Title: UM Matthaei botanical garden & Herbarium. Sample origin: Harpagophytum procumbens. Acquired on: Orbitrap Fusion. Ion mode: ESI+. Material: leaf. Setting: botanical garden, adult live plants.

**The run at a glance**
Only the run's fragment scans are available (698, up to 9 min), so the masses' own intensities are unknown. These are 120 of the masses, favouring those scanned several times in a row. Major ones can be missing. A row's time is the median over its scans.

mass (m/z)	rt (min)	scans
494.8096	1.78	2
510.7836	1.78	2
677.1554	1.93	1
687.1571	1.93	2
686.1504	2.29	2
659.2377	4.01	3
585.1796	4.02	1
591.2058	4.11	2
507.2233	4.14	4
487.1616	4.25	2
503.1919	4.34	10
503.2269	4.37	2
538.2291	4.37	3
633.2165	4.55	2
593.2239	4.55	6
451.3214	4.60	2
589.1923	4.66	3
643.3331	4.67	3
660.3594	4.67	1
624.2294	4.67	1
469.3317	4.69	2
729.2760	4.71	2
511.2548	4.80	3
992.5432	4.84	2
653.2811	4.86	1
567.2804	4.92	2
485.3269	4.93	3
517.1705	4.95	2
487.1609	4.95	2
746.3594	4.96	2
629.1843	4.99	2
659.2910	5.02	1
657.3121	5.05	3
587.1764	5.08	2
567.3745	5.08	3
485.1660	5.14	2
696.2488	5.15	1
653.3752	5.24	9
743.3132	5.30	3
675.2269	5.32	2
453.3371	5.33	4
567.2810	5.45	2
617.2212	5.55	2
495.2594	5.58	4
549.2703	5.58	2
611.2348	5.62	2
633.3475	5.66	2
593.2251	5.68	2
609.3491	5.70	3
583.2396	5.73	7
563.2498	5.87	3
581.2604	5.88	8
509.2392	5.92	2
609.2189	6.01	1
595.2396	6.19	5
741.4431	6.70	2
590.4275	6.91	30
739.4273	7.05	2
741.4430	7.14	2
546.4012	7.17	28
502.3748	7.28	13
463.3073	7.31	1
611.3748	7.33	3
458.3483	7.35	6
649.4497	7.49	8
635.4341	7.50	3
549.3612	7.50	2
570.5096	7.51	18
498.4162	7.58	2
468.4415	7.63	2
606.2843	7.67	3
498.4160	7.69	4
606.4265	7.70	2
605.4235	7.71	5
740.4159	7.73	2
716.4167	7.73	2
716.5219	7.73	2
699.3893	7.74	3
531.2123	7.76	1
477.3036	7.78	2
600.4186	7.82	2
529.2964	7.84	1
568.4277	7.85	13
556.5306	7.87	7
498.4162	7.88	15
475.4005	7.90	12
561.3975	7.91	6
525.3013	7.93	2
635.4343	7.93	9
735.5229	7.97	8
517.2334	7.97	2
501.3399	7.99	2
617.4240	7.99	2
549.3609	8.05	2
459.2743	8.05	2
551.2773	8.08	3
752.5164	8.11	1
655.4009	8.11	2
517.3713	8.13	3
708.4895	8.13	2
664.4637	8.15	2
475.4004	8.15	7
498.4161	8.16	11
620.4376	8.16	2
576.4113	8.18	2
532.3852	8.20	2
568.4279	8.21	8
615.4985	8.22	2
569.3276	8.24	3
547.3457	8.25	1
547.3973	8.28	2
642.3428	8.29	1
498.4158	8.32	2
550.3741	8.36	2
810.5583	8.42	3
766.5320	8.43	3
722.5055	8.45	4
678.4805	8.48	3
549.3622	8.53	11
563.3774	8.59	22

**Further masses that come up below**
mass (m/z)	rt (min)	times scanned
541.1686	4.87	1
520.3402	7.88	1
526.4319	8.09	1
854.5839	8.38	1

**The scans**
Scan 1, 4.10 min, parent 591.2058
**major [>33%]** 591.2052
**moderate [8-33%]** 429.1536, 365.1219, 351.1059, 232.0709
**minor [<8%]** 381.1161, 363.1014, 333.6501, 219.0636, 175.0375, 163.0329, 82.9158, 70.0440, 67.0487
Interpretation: Tentatively Citrusin B, COc1cc(C(O)C(CO)Oc2c(OC)cc(C=CCO)cc2OC)ccc1OC1OC(CO)C(O)C(O)C1O or a related isomer (C27H36O13, [M+Na]+). Class: Lignan glycosides.
Fragment ions:
- 175.0375: C8H8NaO3+
- 219.0636: C10H12NaO4+
- 232.0709: C11H13NaO4+•
- 351.1059: C15H20NaO8+
- 381.1161: C16H22NaO9+
- 429.1536: C21H26NaO8+
- 591.2052: C27H36NaO13+ (precursor)

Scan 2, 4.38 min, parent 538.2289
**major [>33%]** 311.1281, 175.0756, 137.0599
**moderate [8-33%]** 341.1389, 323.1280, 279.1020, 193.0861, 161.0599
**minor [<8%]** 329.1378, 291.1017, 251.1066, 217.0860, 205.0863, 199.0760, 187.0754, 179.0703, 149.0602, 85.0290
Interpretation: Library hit: Dehydrodiconiferyl alcohol 4-O-beta-D-glucopyranoside; C26H32O11; [M+NH4]+; COc1cc(C2Oc3c(OC)cc(C=CCO)cc3C2CO)ccc1OC1OC(CO)C(O)C(O)C1O. Stereochemistry is not determined. Compound class: Phenylpropanoids and polyketides / 2-arylbenzofuran flavonoids.
Fragment ions:
- 85.0290: C4H5O2+
- 137.0599: C8H9O2+
- 149.0602: C9H9O2+
- 161.0599: C10H9O2+
- 175.0756: C11H11O2+
- 187.0754: C12H11O2+
- 193.0861: C11H13O3+
- 199.0760: C13H11O2+
- 205.0863: C12H13O3+
- 217.0860: C13H13O3+
- 251.1066: C17H15O2+
- 279.1020: C18H15O3+
- 291.1017: C19H15O3+
- 311.1281: C19H19O4+
- 329.1378: C19H21O5+
- 341.1389: C20H21O5+

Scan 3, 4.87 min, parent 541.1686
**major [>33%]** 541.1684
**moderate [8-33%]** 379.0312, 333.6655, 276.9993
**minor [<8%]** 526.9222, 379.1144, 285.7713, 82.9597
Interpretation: Tentatively Phellamurin, CC(C)=CCc1c(OC2OC(CO)C(O)C(O)C2O)cc(O)c2c1OC(c1ccc(O)cc1)C(O)C2=O or a related isomer (C26H30O11, [M+Na]+).
Fragment ions:
- 379.0312: C16H11O11+
- 379.1144: C20H20NaO6+
- 541.1684: C26H30NaO11+ (precursor)

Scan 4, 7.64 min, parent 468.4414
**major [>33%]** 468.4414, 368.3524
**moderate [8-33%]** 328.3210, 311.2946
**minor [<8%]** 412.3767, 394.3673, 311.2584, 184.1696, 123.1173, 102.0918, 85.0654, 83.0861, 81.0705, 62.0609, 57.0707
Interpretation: Likely CCCCCCCCCCCCCCCCCC(=O)OCCN1C(C)(C)CC(O)CC1(C)C or a close isomer (C29H57NO3, [M+H]+). Class: Fatty Acyls.
Fragment ions:
- 62.0609: C2H8NO+
- 102.0918: C5H12NO+
- 311.2946: C20H39O2+
- 328.3210: C20H42NO2+
- 368.3524: C23H46NO2+
- 468.4414: C29H58NO3+ (precursor)

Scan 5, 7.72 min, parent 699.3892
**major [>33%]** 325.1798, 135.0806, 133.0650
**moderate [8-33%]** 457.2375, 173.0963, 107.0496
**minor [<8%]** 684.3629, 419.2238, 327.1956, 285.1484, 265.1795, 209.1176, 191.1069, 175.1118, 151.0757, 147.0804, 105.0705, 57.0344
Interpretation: Tentatively CCCCOCC(O)COc1ccc(C(C)(C)c2ccc(OCC(O)COc3ccc(C(C)(C)c4ccc(OCC5CO5)cc4)cc3)cc2)cc1 or a related isomer (C43H54O8, [M+H]+). Class: Benzene and substituted derivatives.
Fragment ions:
- 105.0705: C8H9+
- 107.0496: C7H7O+
- 133.0650: C9H9O+
- 135.0806: C9H11O+
- 147.0804: C10H11O+
- 151.0757: C9H11O2+
- 173.0963: C12H13O+
- 191.1069: C12H15O2+
- 209.1176: C12H17O3+
- 325.1798: C21H25O3+
- 327.1956: C21H27O3+
- 457.2375: C30H33O4+
Chance of each structure for C43H54O8 [M+H]+:
- CCCCOCC(O)COc1ccc(C(C)(C)c2ccc(OCC(O)COc3ccc(C(C)(C)c4ccc(OCC5CO5)cc4)cc3)cc2)cc1 (40%)
- CC(C)COCC(O)COc1ccc(C(C)(C)c2ccc(OCC(O)COc3ccc(C(C)(C)c4ccc(OCC5CO5)cc4)cc3)cc2)cc1 (12%)
- none of these (48%)

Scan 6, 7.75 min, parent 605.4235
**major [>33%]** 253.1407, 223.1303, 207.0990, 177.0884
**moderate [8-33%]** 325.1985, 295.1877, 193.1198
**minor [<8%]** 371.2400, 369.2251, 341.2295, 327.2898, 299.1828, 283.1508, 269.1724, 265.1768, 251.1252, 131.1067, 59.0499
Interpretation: Likely Polidocanol, CCCCCCCCCCCCOCCOCCOCCOCCOCCOCCOCCOCCOCCO or a close isomer (C30H62O10, [M+Na]+). Another ion of the same compound would help confirm this.
Fragment ions:
- 371.2400: C18H36NaO6+

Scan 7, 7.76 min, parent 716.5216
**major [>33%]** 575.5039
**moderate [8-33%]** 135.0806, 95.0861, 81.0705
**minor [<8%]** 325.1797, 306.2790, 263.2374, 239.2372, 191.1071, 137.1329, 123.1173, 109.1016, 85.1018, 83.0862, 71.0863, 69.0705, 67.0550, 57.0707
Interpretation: Level 3: PE 34:2 | C39H74NO8P | [M+H]+.
Fragment ions:
- 57.0707: C4H9+
- 67.0550: C5H7+
- 71.0863: C5H11+
- 81.0705: C6H9+
- 83.0862: C6H11+
- 95.0861: C7H11+
- 109.1016: C8H13+
- 123.1173: C9H15+
- 135.0806: C9H11O+
- 239.2372: C16H31O+
- 263.2374: C18H31O+
- 325.1797: C21H25O3+
- 575.5039: C37H67O4+

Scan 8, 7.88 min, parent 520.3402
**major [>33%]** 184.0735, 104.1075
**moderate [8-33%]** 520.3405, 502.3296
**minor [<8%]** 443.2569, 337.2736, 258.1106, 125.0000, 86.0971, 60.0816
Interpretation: Level 3: LPC 18:2 | C26H50NO7P | [M+H]+.
Fragment ions:
- 86.0971: C5H12N+
- 104.1075: C5H14NO+
- 184.0735: C5H15NO4P+
- 502.3296: C26H49NO6P+
- 520.3405: C26H51NO7P+ (precursor)

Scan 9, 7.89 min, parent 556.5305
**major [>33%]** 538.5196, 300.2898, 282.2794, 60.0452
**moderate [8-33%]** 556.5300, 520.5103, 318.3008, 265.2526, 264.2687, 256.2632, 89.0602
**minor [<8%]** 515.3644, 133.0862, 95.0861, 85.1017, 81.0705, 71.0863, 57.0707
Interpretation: Probably Cer 34:0;O3, C34H69NO4, as [M+H]+.
Fragment ions:
- 57.0707: C4H9+
- 60.0452: C2H6NO+
- 71.0863: C5H11+
- 81.0705: C6H9+
- 85.1017: C6H13+
- 95.0861: C7H11+
- 256.2632: C16H34NO+
- 264.2687: C18H34N+
- 265.2526: C18H33O+
- 282.2794: C18H36NO+
- 300.2898: C18H38NO2+
- 318.3008: C18H40NO3+
- 520.5103: C34H66NO2+
- 538.5196: C34H68NO3+
- 556.5300: C34H70NO4+ (precursor)

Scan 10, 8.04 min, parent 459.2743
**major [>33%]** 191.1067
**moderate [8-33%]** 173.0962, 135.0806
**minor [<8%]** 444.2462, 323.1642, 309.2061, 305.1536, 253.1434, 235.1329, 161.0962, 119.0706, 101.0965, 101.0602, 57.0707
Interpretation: Likely CCCCOCCOCC(O)COc1ccc(C(C)(C)c2ccc(OCC3CO3)cc2)cc1 (C27H38O6, [M+H]+). Class: Benzene and substituted derivatives.
Fragment ions:
- 135.0806: C9H11O+
- 173.0962: C12H13O+
- 191.1067: C12H15O2+
- 309.2061: C18H29O4+
Chance of each structure for C27H38O6 [M+H]+:
- CCCCOCCOCC(O)COc1ccc(C(C)(C)c2ccc(OCC3CO3)cc2)cc1 (71%)
- none of these (29%)

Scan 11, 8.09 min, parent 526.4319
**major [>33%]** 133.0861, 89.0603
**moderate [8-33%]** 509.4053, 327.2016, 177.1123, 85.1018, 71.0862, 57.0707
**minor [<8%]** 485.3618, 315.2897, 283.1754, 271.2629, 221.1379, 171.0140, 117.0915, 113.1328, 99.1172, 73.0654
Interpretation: Tentatively CCCCCCCCCCCCCOCCOCCOCCOCCOCCOCCOCCO or a related isomer (C27H56O8, [M+NH4]+). Class: Organooxygen compounds.
Fragment ions:
- 57.0707: C4H9+
- 71.0862: C5H11+
- 73.0654: C4H9O+
- 85.1018: C6H13+
- 99.1172: C7H15+
- 113.1328: C8H17+
- 117.0915: C6H13O2+
- 271.2629: C17H35O2+
- 283.1754: C12H27O7+
- 327.2016: C14H31O8+
- 509.4053: C27H57O8+

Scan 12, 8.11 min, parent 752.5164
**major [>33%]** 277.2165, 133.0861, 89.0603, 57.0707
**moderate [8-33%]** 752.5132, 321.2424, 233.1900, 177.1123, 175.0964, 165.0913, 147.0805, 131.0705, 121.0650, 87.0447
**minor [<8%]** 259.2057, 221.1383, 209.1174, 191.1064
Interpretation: Likely CC(C)(C)CC(C)(C)c1ccc(OCCOCCOCCOCCOCCOCCOCCOCCOCCOCCOCCOCCO)cc1 (C38H70O13, [M+NH4]+). Class: Benzene and substituted derivatives.
Fragment ions:
- 57.0707: C4H9+
- 87.0447: C4H7O2+
- 89.0603: C4H9O2+
- 121.0650: C8H9O+
- 131.0705: C6H11O3+
- 133.0861: C6H13O3+
- 147.0805: C10H11O+
- 165.0913: C10H13O2+
- 175.0964: C8H15O4+
- 177.1123: C8H17O4+
- 191.1064: C12H15O2+
- 209.1174: C12H17O3+
- 221.1383: C10H21O5+
- 233.1900: C16H25O+
- 259.2057: C18H27O+
- 277.2165: C18H29O2+
- 321.2424: C20H33O3+
- 752.5132: C38H74NO13+ (precursor)
Chance of each structure for C38H70O13 [M+NH4]+:
- CC(C)(C)CC(C)(C)c1ccc(OCCOCCOCCOCCOCCOCCOCCOCCOCCOCCOCCOCCO)cc1 (73%)
- CCCCCCCCc1ccc(OCCOCCOCCOCCOCCOCCOCCOCCOCCOCCOCCOCCO)cc1 (4%)
- none of these (23%)

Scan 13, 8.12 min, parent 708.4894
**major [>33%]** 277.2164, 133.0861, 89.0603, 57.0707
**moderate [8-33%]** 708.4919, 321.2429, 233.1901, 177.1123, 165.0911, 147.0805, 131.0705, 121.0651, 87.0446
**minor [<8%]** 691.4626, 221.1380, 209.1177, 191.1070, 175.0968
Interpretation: Tentatively Octoxynol-11, CC(C)(C)CC(C)(C)c1ccc(OCCOCCOCCOCCOCCOCCOCCOCCOCCOCCOCCO)cc1 (C36H66O12, [M+NH4]+). Class: Benzene and substituted derivatives.
Fragment ions:
- 57.0707: C4H9+
- 87.0446: C4H7O2+
- 89.0603: C4H9O2+
- 121.0651: C8H9O+
- 131.0705: C6H11O3+
- 133.0861: C6H13O3+
- 147.0805: C10H11O+
- 165.0911: C10H13O2+
- 175.0968: C8H15O4+
- 177.1123: C8H17O4+
- 191.1070: C12H15O2+
- 209.1177: C12H17O3+
- 221.1380: C10H21O5+
- 233.1901: C16H25O+
- 277.2164: C18H29O2+
- 321.2429: C20H33O3+
- 691.4626: C36H67O12+
- 708.4919: C36H70NO12+ (precursor)
Chance of each structure for C36H66O12 [M+NH4]+:
- Octoxynol-11, CC(C)(C)CC(C)(C)c1ccc(OCCOCCOCCOCCOCCOCCOCCOCCOCCOCCOCCO)cc1 (64%)
- CCCCCCCCc1ccc(OCCOCCOCCOCCOCCOCCOCCOCCOCCOCCOCCO)cc1 (3%)
- none of these (33%)

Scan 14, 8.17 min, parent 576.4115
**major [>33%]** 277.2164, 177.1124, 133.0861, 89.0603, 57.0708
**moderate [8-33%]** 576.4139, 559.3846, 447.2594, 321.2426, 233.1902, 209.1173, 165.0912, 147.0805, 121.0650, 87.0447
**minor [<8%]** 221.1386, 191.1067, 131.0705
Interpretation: Tentatively Anapoe-X-114, CC(C)(C)CC(C)(C)c1ccc(OCCOCCOCCOCCOCCOCCOCCOCCO)cc1 (C30H54O9, [M+NH4]+).
Fragment ions:
- 57.0708: C4H9+
- 87.0447: C4H7O2+
- 89.0603: C4H9O2+
- 121.0650: C8H9O+
- 131.0705: C6H11O3+
- 133.0861: C6H13O3+
- 147.0805: C10H11O+
- 165.0912: C10H13O2+
- 177.1124: C8H17O4+
- 191.1067: C12H15O2+
- 209.1173: C12H17O3+
- 221.1386: C10H21O5+
- 233.1902: C16H25O+
- 277.2164: C18H29O2+
- 447.2594: C22H39O9+
- 559.3846: C30H55O9+
- 576.4139: C30H58NO9+ (precursor)
Chance of each structure for C30H54O9 [M+NH4]+:
- Anapoe-X-114, CC(C)(C)CC(C)(C)c1ccc(OCCOCCOCCOCCOCCOCCOCCOCCO)cc1 (54%)
- CCCCCCCCc1ccc(OCCOCCOCCOCCOCCOCCOCCOCCO)cc1 (11%)
- none of these (35%)

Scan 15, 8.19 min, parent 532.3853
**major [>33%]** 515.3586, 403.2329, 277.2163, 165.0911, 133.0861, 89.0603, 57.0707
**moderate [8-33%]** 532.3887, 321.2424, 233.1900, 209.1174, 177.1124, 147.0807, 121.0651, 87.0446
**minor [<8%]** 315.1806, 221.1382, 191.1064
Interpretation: Likely CC(C)(C)CC(C)(C)c1ccc(OCCOCCOCCOCCOCCOCCOCCO)cc1 (C28H50O8, [M+NH4]+). Class: Benzene and substituted derivatives.
Fragment ions:
- 57.0707: C4H9+
- 87.0446: C4H7O2+
- 121.0651: C8H9O+
- 147.0807: C10H11O+
- 165.0911: C10H13O2+
- 191.1064: C12H15O2+
- 209.1174: C12H17O3+
- 233.1900: C16H25O+
- 277.2163: C18H29O2+
- 315.1806: C16H27O6+
- 403.2329: C20H35O8+
- 515.3586: C28H51O8+
- 532.3887: C28H54NO8+ (precursor)
Chance of each structure for C28H50O8 [M+NH4]+:
- CC(C)(C)CC(C)(C)c1ccc(OCCOCCOCCOCCOCCOCCOCCO)cc1 (79%)
- none of these (21%)

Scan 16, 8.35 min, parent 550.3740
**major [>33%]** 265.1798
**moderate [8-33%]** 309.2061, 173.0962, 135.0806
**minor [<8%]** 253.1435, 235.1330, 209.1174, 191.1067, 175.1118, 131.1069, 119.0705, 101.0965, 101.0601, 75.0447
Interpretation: Tentatively CCCCOCCOCC(O)COc1ccc(C(C)(C)c2ccc(OCC(O)COCCCC)cc2)cc1 (C31H48O7, [M+NH4]+). Class: Benzene and substituted derivatives.
Fragment ions:
- 131.1069: C7H15O2+
- 135.0806: C9H11O+
- 173.0962: C12H13O+
- 253.1435: C14H21O4+
- 265.1798: C16H25O3+
- 309.2061: C18H29O4+
Chance of each structure for C31H48O7 [M+NH4]+:
- CCCCOCCOCC(O)COc1ccc(C(C)(C)c2ccc(OCC(O)COCCCC)cc2)cc1 (65%)
- CC(C)COCCOCC(O)COc1ccc(C(C)(C)c2ccc(OCC(O)COCC(C)C)cc2)cc1 (in silico) (3%)
- none of these (32%)

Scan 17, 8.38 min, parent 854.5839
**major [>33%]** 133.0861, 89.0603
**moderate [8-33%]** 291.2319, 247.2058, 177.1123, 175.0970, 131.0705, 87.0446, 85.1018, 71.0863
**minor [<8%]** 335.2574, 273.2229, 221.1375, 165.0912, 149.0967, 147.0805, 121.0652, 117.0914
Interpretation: Tentatively CCCCCCCCCc1ccc(OCCOCCOCCOCCOCCOCCOCCOCCOCCOCCOCCOCCOCCOCCO)cc1 or a related isomer (C43H80O15, [M+NH4]+). Class: Phenol ethers.
Fragment ions:
- 71.0863: C5H11+
- 85.1018: C6H13+
- 87.0446: C4H7O2+
- 89.0603: C4H9O2+
- 117.0914: C6H13O2+
- 121.0652: C8H9O+
- 131.0705: C6H11O3+
- 133.0861: C6H13O3+
- 147.0805: C10H11O+
- 149.0967: C10H13O+
- 165.0912: C10H13O2+
- 175.0970: C8H15O4+
- 177.1123: C8H17O4+
- 221.1375: C10H21O5+
- 247.2058: C17H27O+
- 273.2229: C19H29O+
- 291.2319: C19H31O2+
- 335.2574: C21H35O3+
Chance of each structure for C43H80O15 [M+NH4]+:
- CCCCCCCCCc1ccc(OCCOCCOCCOCCOCCOCCOCCOCCOCCOCCOCCOCCOCCOCCO)cc1 (33%)
- CCC(C)CCC(CC)c1ccc(OCCOCCOCCOCCOCCOCCOCCOCCOCCOCCOCCOCCOCCOCCO)cc1 (6%)
- CCCCCCC(C)(C)c1ccc(OCCOCCOCCOCCOCCOCCOCCOCCOCCOCCOCCOCCOCCOCCO)cc1 (4%)
- none of these (57%)

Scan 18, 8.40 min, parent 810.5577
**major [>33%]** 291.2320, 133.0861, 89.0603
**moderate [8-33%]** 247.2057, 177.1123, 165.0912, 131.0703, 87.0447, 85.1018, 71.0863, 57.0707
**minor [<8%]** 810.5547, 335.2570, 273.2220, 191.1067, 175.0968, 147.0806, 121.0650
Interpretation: Tentatively CCCCCCCCCc1ccc(OCCOCCOCCOCCOCCOCCOCCOCCOCCOCCOCCOCCOCCO)cc1 or a related isomer (C41H76O14, [M+NH4]+).
Fragment ions:
- 57.0707: C4H9+
- 71.0863: C5H11+
- 85.1018: C6H13+
- 87.0447: C4H7O2+
- 89.0603: C4H9O2+
- 121.0650: C8H9O+
- 131.0703: C6H11O3+
- 133.0861: C6H13O3+
- 147.0806: C10H11O+
- 165.0912: C10H13O2+
- 175.0968: C8H15O4+
- 177.1123: C8H17O4+
- 191.1067: C12H15O2+
- 247.2057: C17H27O+
- 273.2220: C19H29O+
- 291.2320: C19H31O2+
- 335.2570: C21H35O3+
- 810.5547: C41H80NO14+ (precursor)
Chance of each structure for C41H76O14 [M+NH4]+:
- CCCCCCCCCc1ccc(OCCOCCOCCOCCOCCOCCOCCOCCOCCOCCOCCOCCOCCO)cc1 (23%)
- CCCCCCC(C)(C)c1ccc(OCCOCCOCCOCCOCCOCCOCCOCCOCCOCCOCCOCCOCCO)cc1 (5%)
- CCC(C)CCC(CC)c1ccc(OCCOCCOCCOCCOCCOCCOCCOCCOCCOCCOCCOCCOCCO)cc1 (5%)
- CCCCCC(C)(CC)c1ccc(OCCOCCOCCOCCOCCOCCOCCOCCOCCOCCOCCOCCOCCO)cc1 (3%)
- none of these (64%)

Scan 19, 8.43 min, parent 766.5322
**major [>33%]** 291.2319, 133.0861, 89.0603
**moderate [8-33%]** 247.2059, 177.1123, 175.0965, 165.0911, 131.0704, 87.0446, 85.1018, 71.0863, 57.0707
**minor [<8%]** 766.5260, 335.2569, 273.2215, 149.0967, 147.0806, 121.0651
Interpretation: Tentatively CCCCCCCCCc1ccc(OCCOCCOCCOCCOCCOCCOCCOCCOCCOCCOCCOCCO)cc1 or a related isomer (C39H72O13, [M+NH4]+).
Fragment ions:
- 57.0707: C4H9+
- 71.0863: C5H11+
- 85.1018: C6H13+
- 87.0446: C4H7O2+
- 89.0603: C4H9O2+
- 121.0651: C8H9O+
- 131.0704: C6H11O3+
- 133.0861: C6H13O3+
- 147.0806: C10H11O+
- 149.0967: C10H13O+
- 165.0911: C10H13O2+
- 175.0965: C8H15O4+
- 177.1123: C8H17O4+
- 247.2059: C17H27O+
- 273.2215: C19H29O+
- 291.2319: C19H31O2+
- 335.2569: C21H35O3+
- 766.5260: C39H76NO13+ (precursor)
Chance of each structure for C39H72O13 [M+NH4]+:
- CCCCCCCCCc1ccc(OCCOCCOCCOCCOCCOCCOCCOCCOCCOCCOCCOCCO)cc1 (33%)
- CCCCCCC(C)(C)c1ccc(OCCOCCOCCOCCOCCOCCOCCOCCOCCOCCOCCOCCO)cc1 (4%)
- none of these (63%)

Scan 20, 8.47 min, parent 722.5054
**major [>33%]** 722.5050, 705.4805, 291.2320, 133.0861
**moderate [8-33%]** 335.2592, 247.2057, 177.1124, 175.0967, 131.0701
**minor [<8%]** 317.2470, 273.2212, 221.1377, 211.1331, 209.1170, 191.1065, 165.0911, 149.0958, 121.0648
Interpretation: Tentatively CCCCCCCCCc1ccc(OCCOCCOCCOCCOCCOCCOCCOCCOCCOCCOCCO)cc1 or a related isomer (C37H68O12, [M+NH4]+). Class: Phenol ethers.
Fragment ions:
- 121.0648: C8H9O+
- 131.0701: C6H11O3+
- 133.0861: C6H13O3+
- 149.0958: C10H13O+
- 165.0911: C10H13O2+
- 175.0967: C8H15O4+
- 177.1124: C8H17O4+
- 191.1065: C12H15O2+
- 209.1170: C12H17O3+
- 211.1331: C12H19O3+
- 221.1377: C10H21O5+
- 247.2057: C17H27O+
- 273.2212: C19H29O+
- 291.2320: C19H31O2+
- 317.2470: C21H33O2+
- 335.2592: C21H35O3+
- 705.4805: C37H69O12+
- 722.5050: C37H72NO12+ (precursor)
Chance of each structure for C37H68O12 [M+NH4]+:
- CCCCCCCCCc1ccc(OCCOCCOCCOCCOCCOCCOCCOCCOCCOCCOCCO)cc1 (39%)
- CCCCCCC(C)(C)c1ccc(OCCOCCOCCOCCOCCOCCOCCOCCOCCOCCOCCO)cc1 (5%)
- CCC(C)CCC(CC)c1ccc(OCCOCCOCCOCCOCCOCCOCCOCCOCCOCCOCCO)cc1 (5%)
- CCCCCC(C)(CC)c1ccc(OCCOCCOCCOCCOCCOCCOCCOCCOCCOCCOCCO)cc1 (4%)
- none of these (47%)

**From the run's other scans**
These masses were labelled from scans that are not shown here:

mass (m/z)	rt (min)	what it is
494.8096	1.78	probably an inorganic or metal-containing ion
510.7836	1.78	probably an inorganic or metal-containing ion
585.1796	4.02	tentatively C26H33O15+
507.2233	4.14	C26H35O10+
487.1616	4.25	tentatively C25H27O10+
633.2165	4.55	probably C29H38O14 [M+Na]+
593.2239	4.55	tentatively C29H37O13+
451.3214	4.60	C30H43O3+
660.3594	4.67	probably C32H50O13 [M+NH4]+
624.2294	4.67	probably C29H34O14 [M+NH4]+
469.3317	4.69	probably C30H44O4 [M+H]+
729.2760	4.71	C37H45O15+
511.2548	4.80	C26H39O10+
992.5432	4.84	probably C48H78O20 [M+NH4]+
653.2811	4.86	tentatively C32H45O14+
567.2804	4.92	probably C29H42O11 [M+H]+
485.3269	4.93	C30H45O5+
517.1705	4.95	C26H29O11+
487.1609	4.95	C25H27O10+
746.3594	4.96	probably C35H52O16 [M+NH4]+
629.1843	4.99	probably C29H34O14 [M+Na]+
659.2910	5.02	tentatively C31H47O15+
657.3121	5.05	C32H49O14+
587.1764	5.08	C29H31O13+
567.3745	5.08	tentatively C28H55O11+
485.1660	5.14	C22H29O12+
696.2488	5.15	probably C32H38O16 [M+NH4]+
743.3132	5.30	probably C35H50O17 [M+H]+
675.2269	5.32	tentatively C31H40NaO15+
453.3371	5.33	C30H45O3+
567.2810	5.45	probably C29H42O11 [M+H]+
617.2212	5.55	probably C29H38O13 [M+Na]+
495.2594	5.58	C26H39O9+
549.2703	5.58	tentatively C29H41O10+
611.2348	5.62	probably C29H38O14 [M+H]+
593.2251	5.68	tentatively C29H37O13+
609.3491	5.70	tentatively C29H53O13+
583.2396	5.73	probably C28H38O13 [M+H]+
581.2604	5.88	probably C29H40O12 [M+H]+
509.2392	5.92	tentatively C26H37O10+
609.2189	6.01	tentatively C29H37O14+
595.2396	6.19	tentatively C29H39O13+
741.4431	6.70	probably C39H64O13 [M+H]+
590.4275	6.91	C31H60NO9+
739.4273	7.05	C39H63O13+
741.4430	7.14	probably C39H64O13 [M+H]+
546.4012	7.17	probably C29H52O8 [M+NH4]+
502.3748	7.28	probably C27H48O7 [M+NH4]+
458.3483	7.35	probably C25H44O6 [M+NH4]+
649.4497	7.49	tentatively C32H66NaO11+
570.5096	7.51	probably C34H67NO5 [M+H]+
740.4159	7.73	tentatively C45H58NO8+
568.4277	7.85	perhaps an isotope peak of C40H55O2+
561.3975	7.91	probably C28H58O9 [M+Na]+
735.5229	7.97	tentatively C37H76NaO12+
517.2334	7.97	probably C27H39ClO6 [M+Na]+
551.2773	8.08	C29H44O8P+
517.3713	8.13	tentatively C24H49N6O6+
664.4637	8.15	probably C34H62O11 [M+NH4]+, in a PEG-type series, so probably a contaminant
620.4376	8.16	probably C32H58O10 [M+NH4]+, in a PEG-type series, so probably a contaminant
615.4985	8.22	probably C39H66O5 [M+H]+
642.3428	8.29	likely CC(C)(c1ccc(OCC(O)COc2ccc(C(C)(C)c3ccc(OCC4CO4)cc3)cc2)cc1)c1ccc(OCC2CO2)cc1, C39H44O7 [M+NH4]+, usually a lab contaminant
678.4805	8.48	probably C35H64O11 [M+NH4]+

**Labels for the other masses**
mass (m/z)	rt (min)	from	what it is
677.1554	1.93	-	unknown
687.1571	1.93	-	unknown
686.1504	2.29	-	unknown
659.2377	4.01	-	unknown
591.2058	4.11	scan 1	tentatively Citrusin B or an isomer, C27H36O13 [M+Na]+
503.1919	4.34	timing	probably [M+H-H2O]+ of the molecule that gives 538.2291 (C26H32O11)
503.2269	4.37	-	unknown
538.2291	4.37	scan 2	putatively Dehydrodiconiferyl alcohol 4-O-beta-D-glucopyranoside or an isomer, C26H32O11 [M+NH4]+
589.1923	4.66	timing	probably [M+H-H2O]+ of the molecule that gives 624.2294 (C29H34O14)
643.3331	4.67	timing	probably [M+H]+ of the molecule that gives 660.3594 (C32H50O13)
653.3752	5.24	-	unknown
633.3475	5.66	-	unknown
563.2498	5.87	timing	probably [M+H-H2O]+ of the molecule that gives 581.2604 (C29H40O12)
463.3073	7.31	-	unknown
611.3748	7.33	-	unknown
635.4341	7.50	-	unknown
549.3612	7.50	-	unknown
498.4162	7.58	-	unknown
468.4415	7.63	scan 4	likely CCCCCCCCCCCCCCCCCC(=O)OCCN1C(C)(C)CC(O)CC1(C)C or an isomer, C29H57NO3 [M+H]+, usually a lab contaminant
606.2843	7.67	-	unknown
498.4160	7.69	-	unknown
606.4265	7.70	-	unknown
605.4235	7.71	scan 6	likely Polidocanol or an isomer, C30H62O10 [M+Na]+, usually a lab contaminant
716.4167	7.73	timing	probably [M+NH4]+ of the molecule that gives 699.3893 (C43H54O8)
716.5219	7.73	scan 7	PE 34:2, C39H74NO8P [M+H]+
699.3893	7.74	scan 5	tentatively CCCCOCC(O)COc1ccc(C(C)(C)c2ccc(OCC(O)COc3ccc(C(C)(C)c4ccc(OCC5CO5)cc4)cc3)cc2)cc1 or an isomer, C43H54O8 [M+H]+
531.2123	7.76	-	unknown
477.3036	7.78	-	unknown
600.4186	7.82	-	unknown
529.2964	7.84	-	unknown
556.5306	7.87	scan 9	likely Cer 34:0;O3, C34H69NO4 [M+H]+
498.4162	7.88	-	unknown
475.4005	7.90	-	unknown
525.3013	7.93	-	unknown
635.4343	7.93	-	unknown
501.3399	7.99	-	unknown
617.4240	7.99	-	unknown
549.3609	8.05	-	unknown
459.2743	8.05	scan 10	likely CCCCOCCOCC(O)COc1ccc(C(C)(C)c2ccc(OCC3CO3)cc2)cc1, C27H38O6 [M+H]+, usually a lab contaminant
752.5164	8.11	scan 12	likely CC(C)(C)CC(C)(C)c1ccc(OCCOCCOCCOCCOCCOCCOCCOCCOCCOCCOCCOCCO)cc1, C38H70O13 [M+NH4]+, usually a lab contaminant
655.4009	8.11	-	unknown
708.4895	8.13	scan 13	tentatively Octoxynol-11, C36H66O12 [M+NH4]+, usually a lab contaminant
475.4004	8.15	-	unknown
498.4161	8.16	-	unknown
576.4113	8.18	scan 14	tentatively Anapoe-X-114, C30H54O9 [M+NH4]+, usually a lab contaminant
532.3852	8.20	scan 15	likely CC(C)(C)CC(C)(C)c1ccc(OCCOCCOCCOCCOCCOCCOCCO)cc1, C28H50O8 [M+NH4]+, usually a lab contaminant
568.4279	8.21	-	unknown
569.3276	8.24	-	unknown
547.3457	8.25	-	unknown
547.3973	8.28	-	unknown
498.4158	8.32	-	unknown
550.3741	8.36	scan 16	tentatively CCCCOCCOCC(O)COc1ccc(C(C)(C)c2ccc(OCC(O)COCCCC)cc2)cc1, C31H48O7 [M+NH4]+, usually a lab contaminant
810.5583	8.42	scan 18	tentatively CCCCCCCCCc1ccc(OCCOCCOCCOCCOCCOCCOCCOCCOCCOCCOCCOCCOCCO)cc1 or an isomer, C41H76O14 [M+NH4]+, usually a lab contaminant
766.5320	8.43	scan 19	tentatively CCCCCCCCCc1ccc(OCCOCCOCCOCCOCCOCCOCCOCCOCCOCCOCCOCCO)cc1 or an isomer, C39H72O13 [M+NH4]+, usually a lab contaminant
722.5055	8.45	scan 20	tentatively CCCCCCCCCc1ccc(OCCOCCOCCOCCOCCOCCOCCOCCOCCOCCOCCO)cc1 or an isomer, C37H68O12 [M+NH4]+, usually a lab contaminant
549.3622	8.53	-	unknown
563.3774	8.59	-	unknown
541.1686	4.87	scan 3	tentatively Phellamurin or an isomer, C26H30O11 [M+Na]+
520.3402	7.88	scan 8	LPC 18:2, C26H50NO7P [M+H]+
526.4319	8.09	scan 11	tentatively CCCCCCCCCCCCCOCCOCCOCCOCCOCCOCCOCCO or an isomer, C27H56O8 [M+NH4]+, usually a lab contaminant
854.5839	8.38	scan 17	tentatively CCCCCCCCCc1ccc(OCCOCCOCCOCCOCCOCCOCCOCCOCCOCCOCCOCCOCCOCCO)cc1 or an isomer, C43H80O15 [M+NH4]+, usually a lab contaminant

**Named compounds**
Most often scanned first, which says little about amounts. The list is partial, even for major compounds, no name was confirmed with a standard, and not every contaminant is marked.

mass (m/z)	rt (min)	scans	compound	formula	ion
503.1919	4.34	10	putatively Dehydrodiconiferyl alcohol 4-O-beta-D-glucopyranoside or an isomer	C26H32O11	probably [M+H-H2O]+
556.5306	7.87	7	likely Cer 34:0;O3	C34H69NO4	[M+H]+
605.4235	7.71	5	likely Polidocanol or an isomer, usually a lab contaminant	C30H62O10	[M+Na]+
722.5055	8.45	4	tentatively CCCCCCCCCc1ccc(OCCOCCOCCOCCOCCOCCOCCOCCOCCOCCOCCO)cc1 or an isomer, usually a lab contaminant	C37H68O12	[M+NH4]+
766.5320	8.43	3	tentatively CCCCCCCCCc1ccc(OCCOCCOCCOCCOCCOCCOCCOCCOCCOCCOCCOCCO)cc1 or an isomer, usually a lab contaminant	C39H72O13	[M+NH4]+
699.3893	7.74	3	tentatively CCCCOCC(O)COc1ccc(C(C)(C)c2ccc(OCC(O)COc3ccc(C(C)(C)c4ccc(OCC5CO5)cc4)cc3)cc2)cc1 or an isomer	C43H54O8	[M+H]+
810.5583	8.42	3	tentatively CCCCCCCCCc1ccc(OCCOCCOCCOCCOCCOCCOCCOCCOCCOCCOCCOCCOCCO)cc1 or an isomer, usually a lab contaminant	C41H76O14	[M+NH4]+
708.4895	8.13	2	tentatively Octoxynol-11, usually a lab contaminant	C36H66O12	[M+NH4]+
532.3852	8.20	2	likely CC(C)(C)CC(C)(C)c1ccc(OCCOCCOCCOCCOCCOCCOCCO)cc1, usually a lab contaminant	C28H50O8	[M+NH4]+
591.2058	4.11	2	tentatively Citrusin B or an isomer	C27H36O13	[M+Na]+
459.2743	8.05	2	likely CCCCOCCOCC(O)COc1ccc(C(C)(C)c2ccc(OCC3CO3)cc2)cc1, usually a lab contaminant	C27H38O6	[M+H]+
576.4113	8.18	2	tentatively Anapoe-X-114, usually a lab contaminant	C30H54O9	[M+NH4]+
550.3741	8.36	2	tentatively CCCCOCCOCC(O)COc1ccc(C(C)(C)c2ccc(OCC(O)COCCCC)cc2)cc1, usually a lab contaminant	C31H48O7	[M+NH4]+
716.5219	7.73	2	PE 34:2	C39H74NO8P	[M+H]+
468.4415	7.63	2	likely CCCCCCCCCCCCCCCCCC(=O)OCCN1C(C)(C)CC(O)CC1(C)C or an isomer, usually a lab contaminant	C29H57NO3	[M+H]+
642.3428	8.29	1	likely CC(C)(c1ccc(OCC(O)COc2ccc(C(C)(C)c3ccc(OCC4CO4)cc3)cc2)cc1)c1ccc(OCC2CO2)cc1, usually a lab contaminant	C39H44O7	[M+NH4]+
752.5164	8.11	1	likely CC(C)(C)CC(C)(C)c1ccc(OCCOCCOCCOCCOCCOCCOCCOCCOCCOCCOCCOCCO)cc1, usually a lab contaminant	C38H70O13	[M+NH4]+
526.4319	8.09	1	tentatively CCCCCCCCCCCCCOCCOCCOCCOCCOCCOCCOCCO or an isomer, usually a lab contaminant	C27H56O8	[M+NH4]+
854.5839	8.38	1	tentatively CCCCCCCCCc1ccc(OCCOCCOCCOCCOCCOCCOCCOCCOCCOCCOCCOCCOCCOCCO)cc1 or an isomer, usually a lab contaminant	C43H80O15	[M+NH4]+
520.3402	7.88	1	LPC 18:2	C26H50NO7P	[M+H]+
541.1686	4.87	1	tentatively Phellamurin or an isomer	C26H30O11	[M+Na]+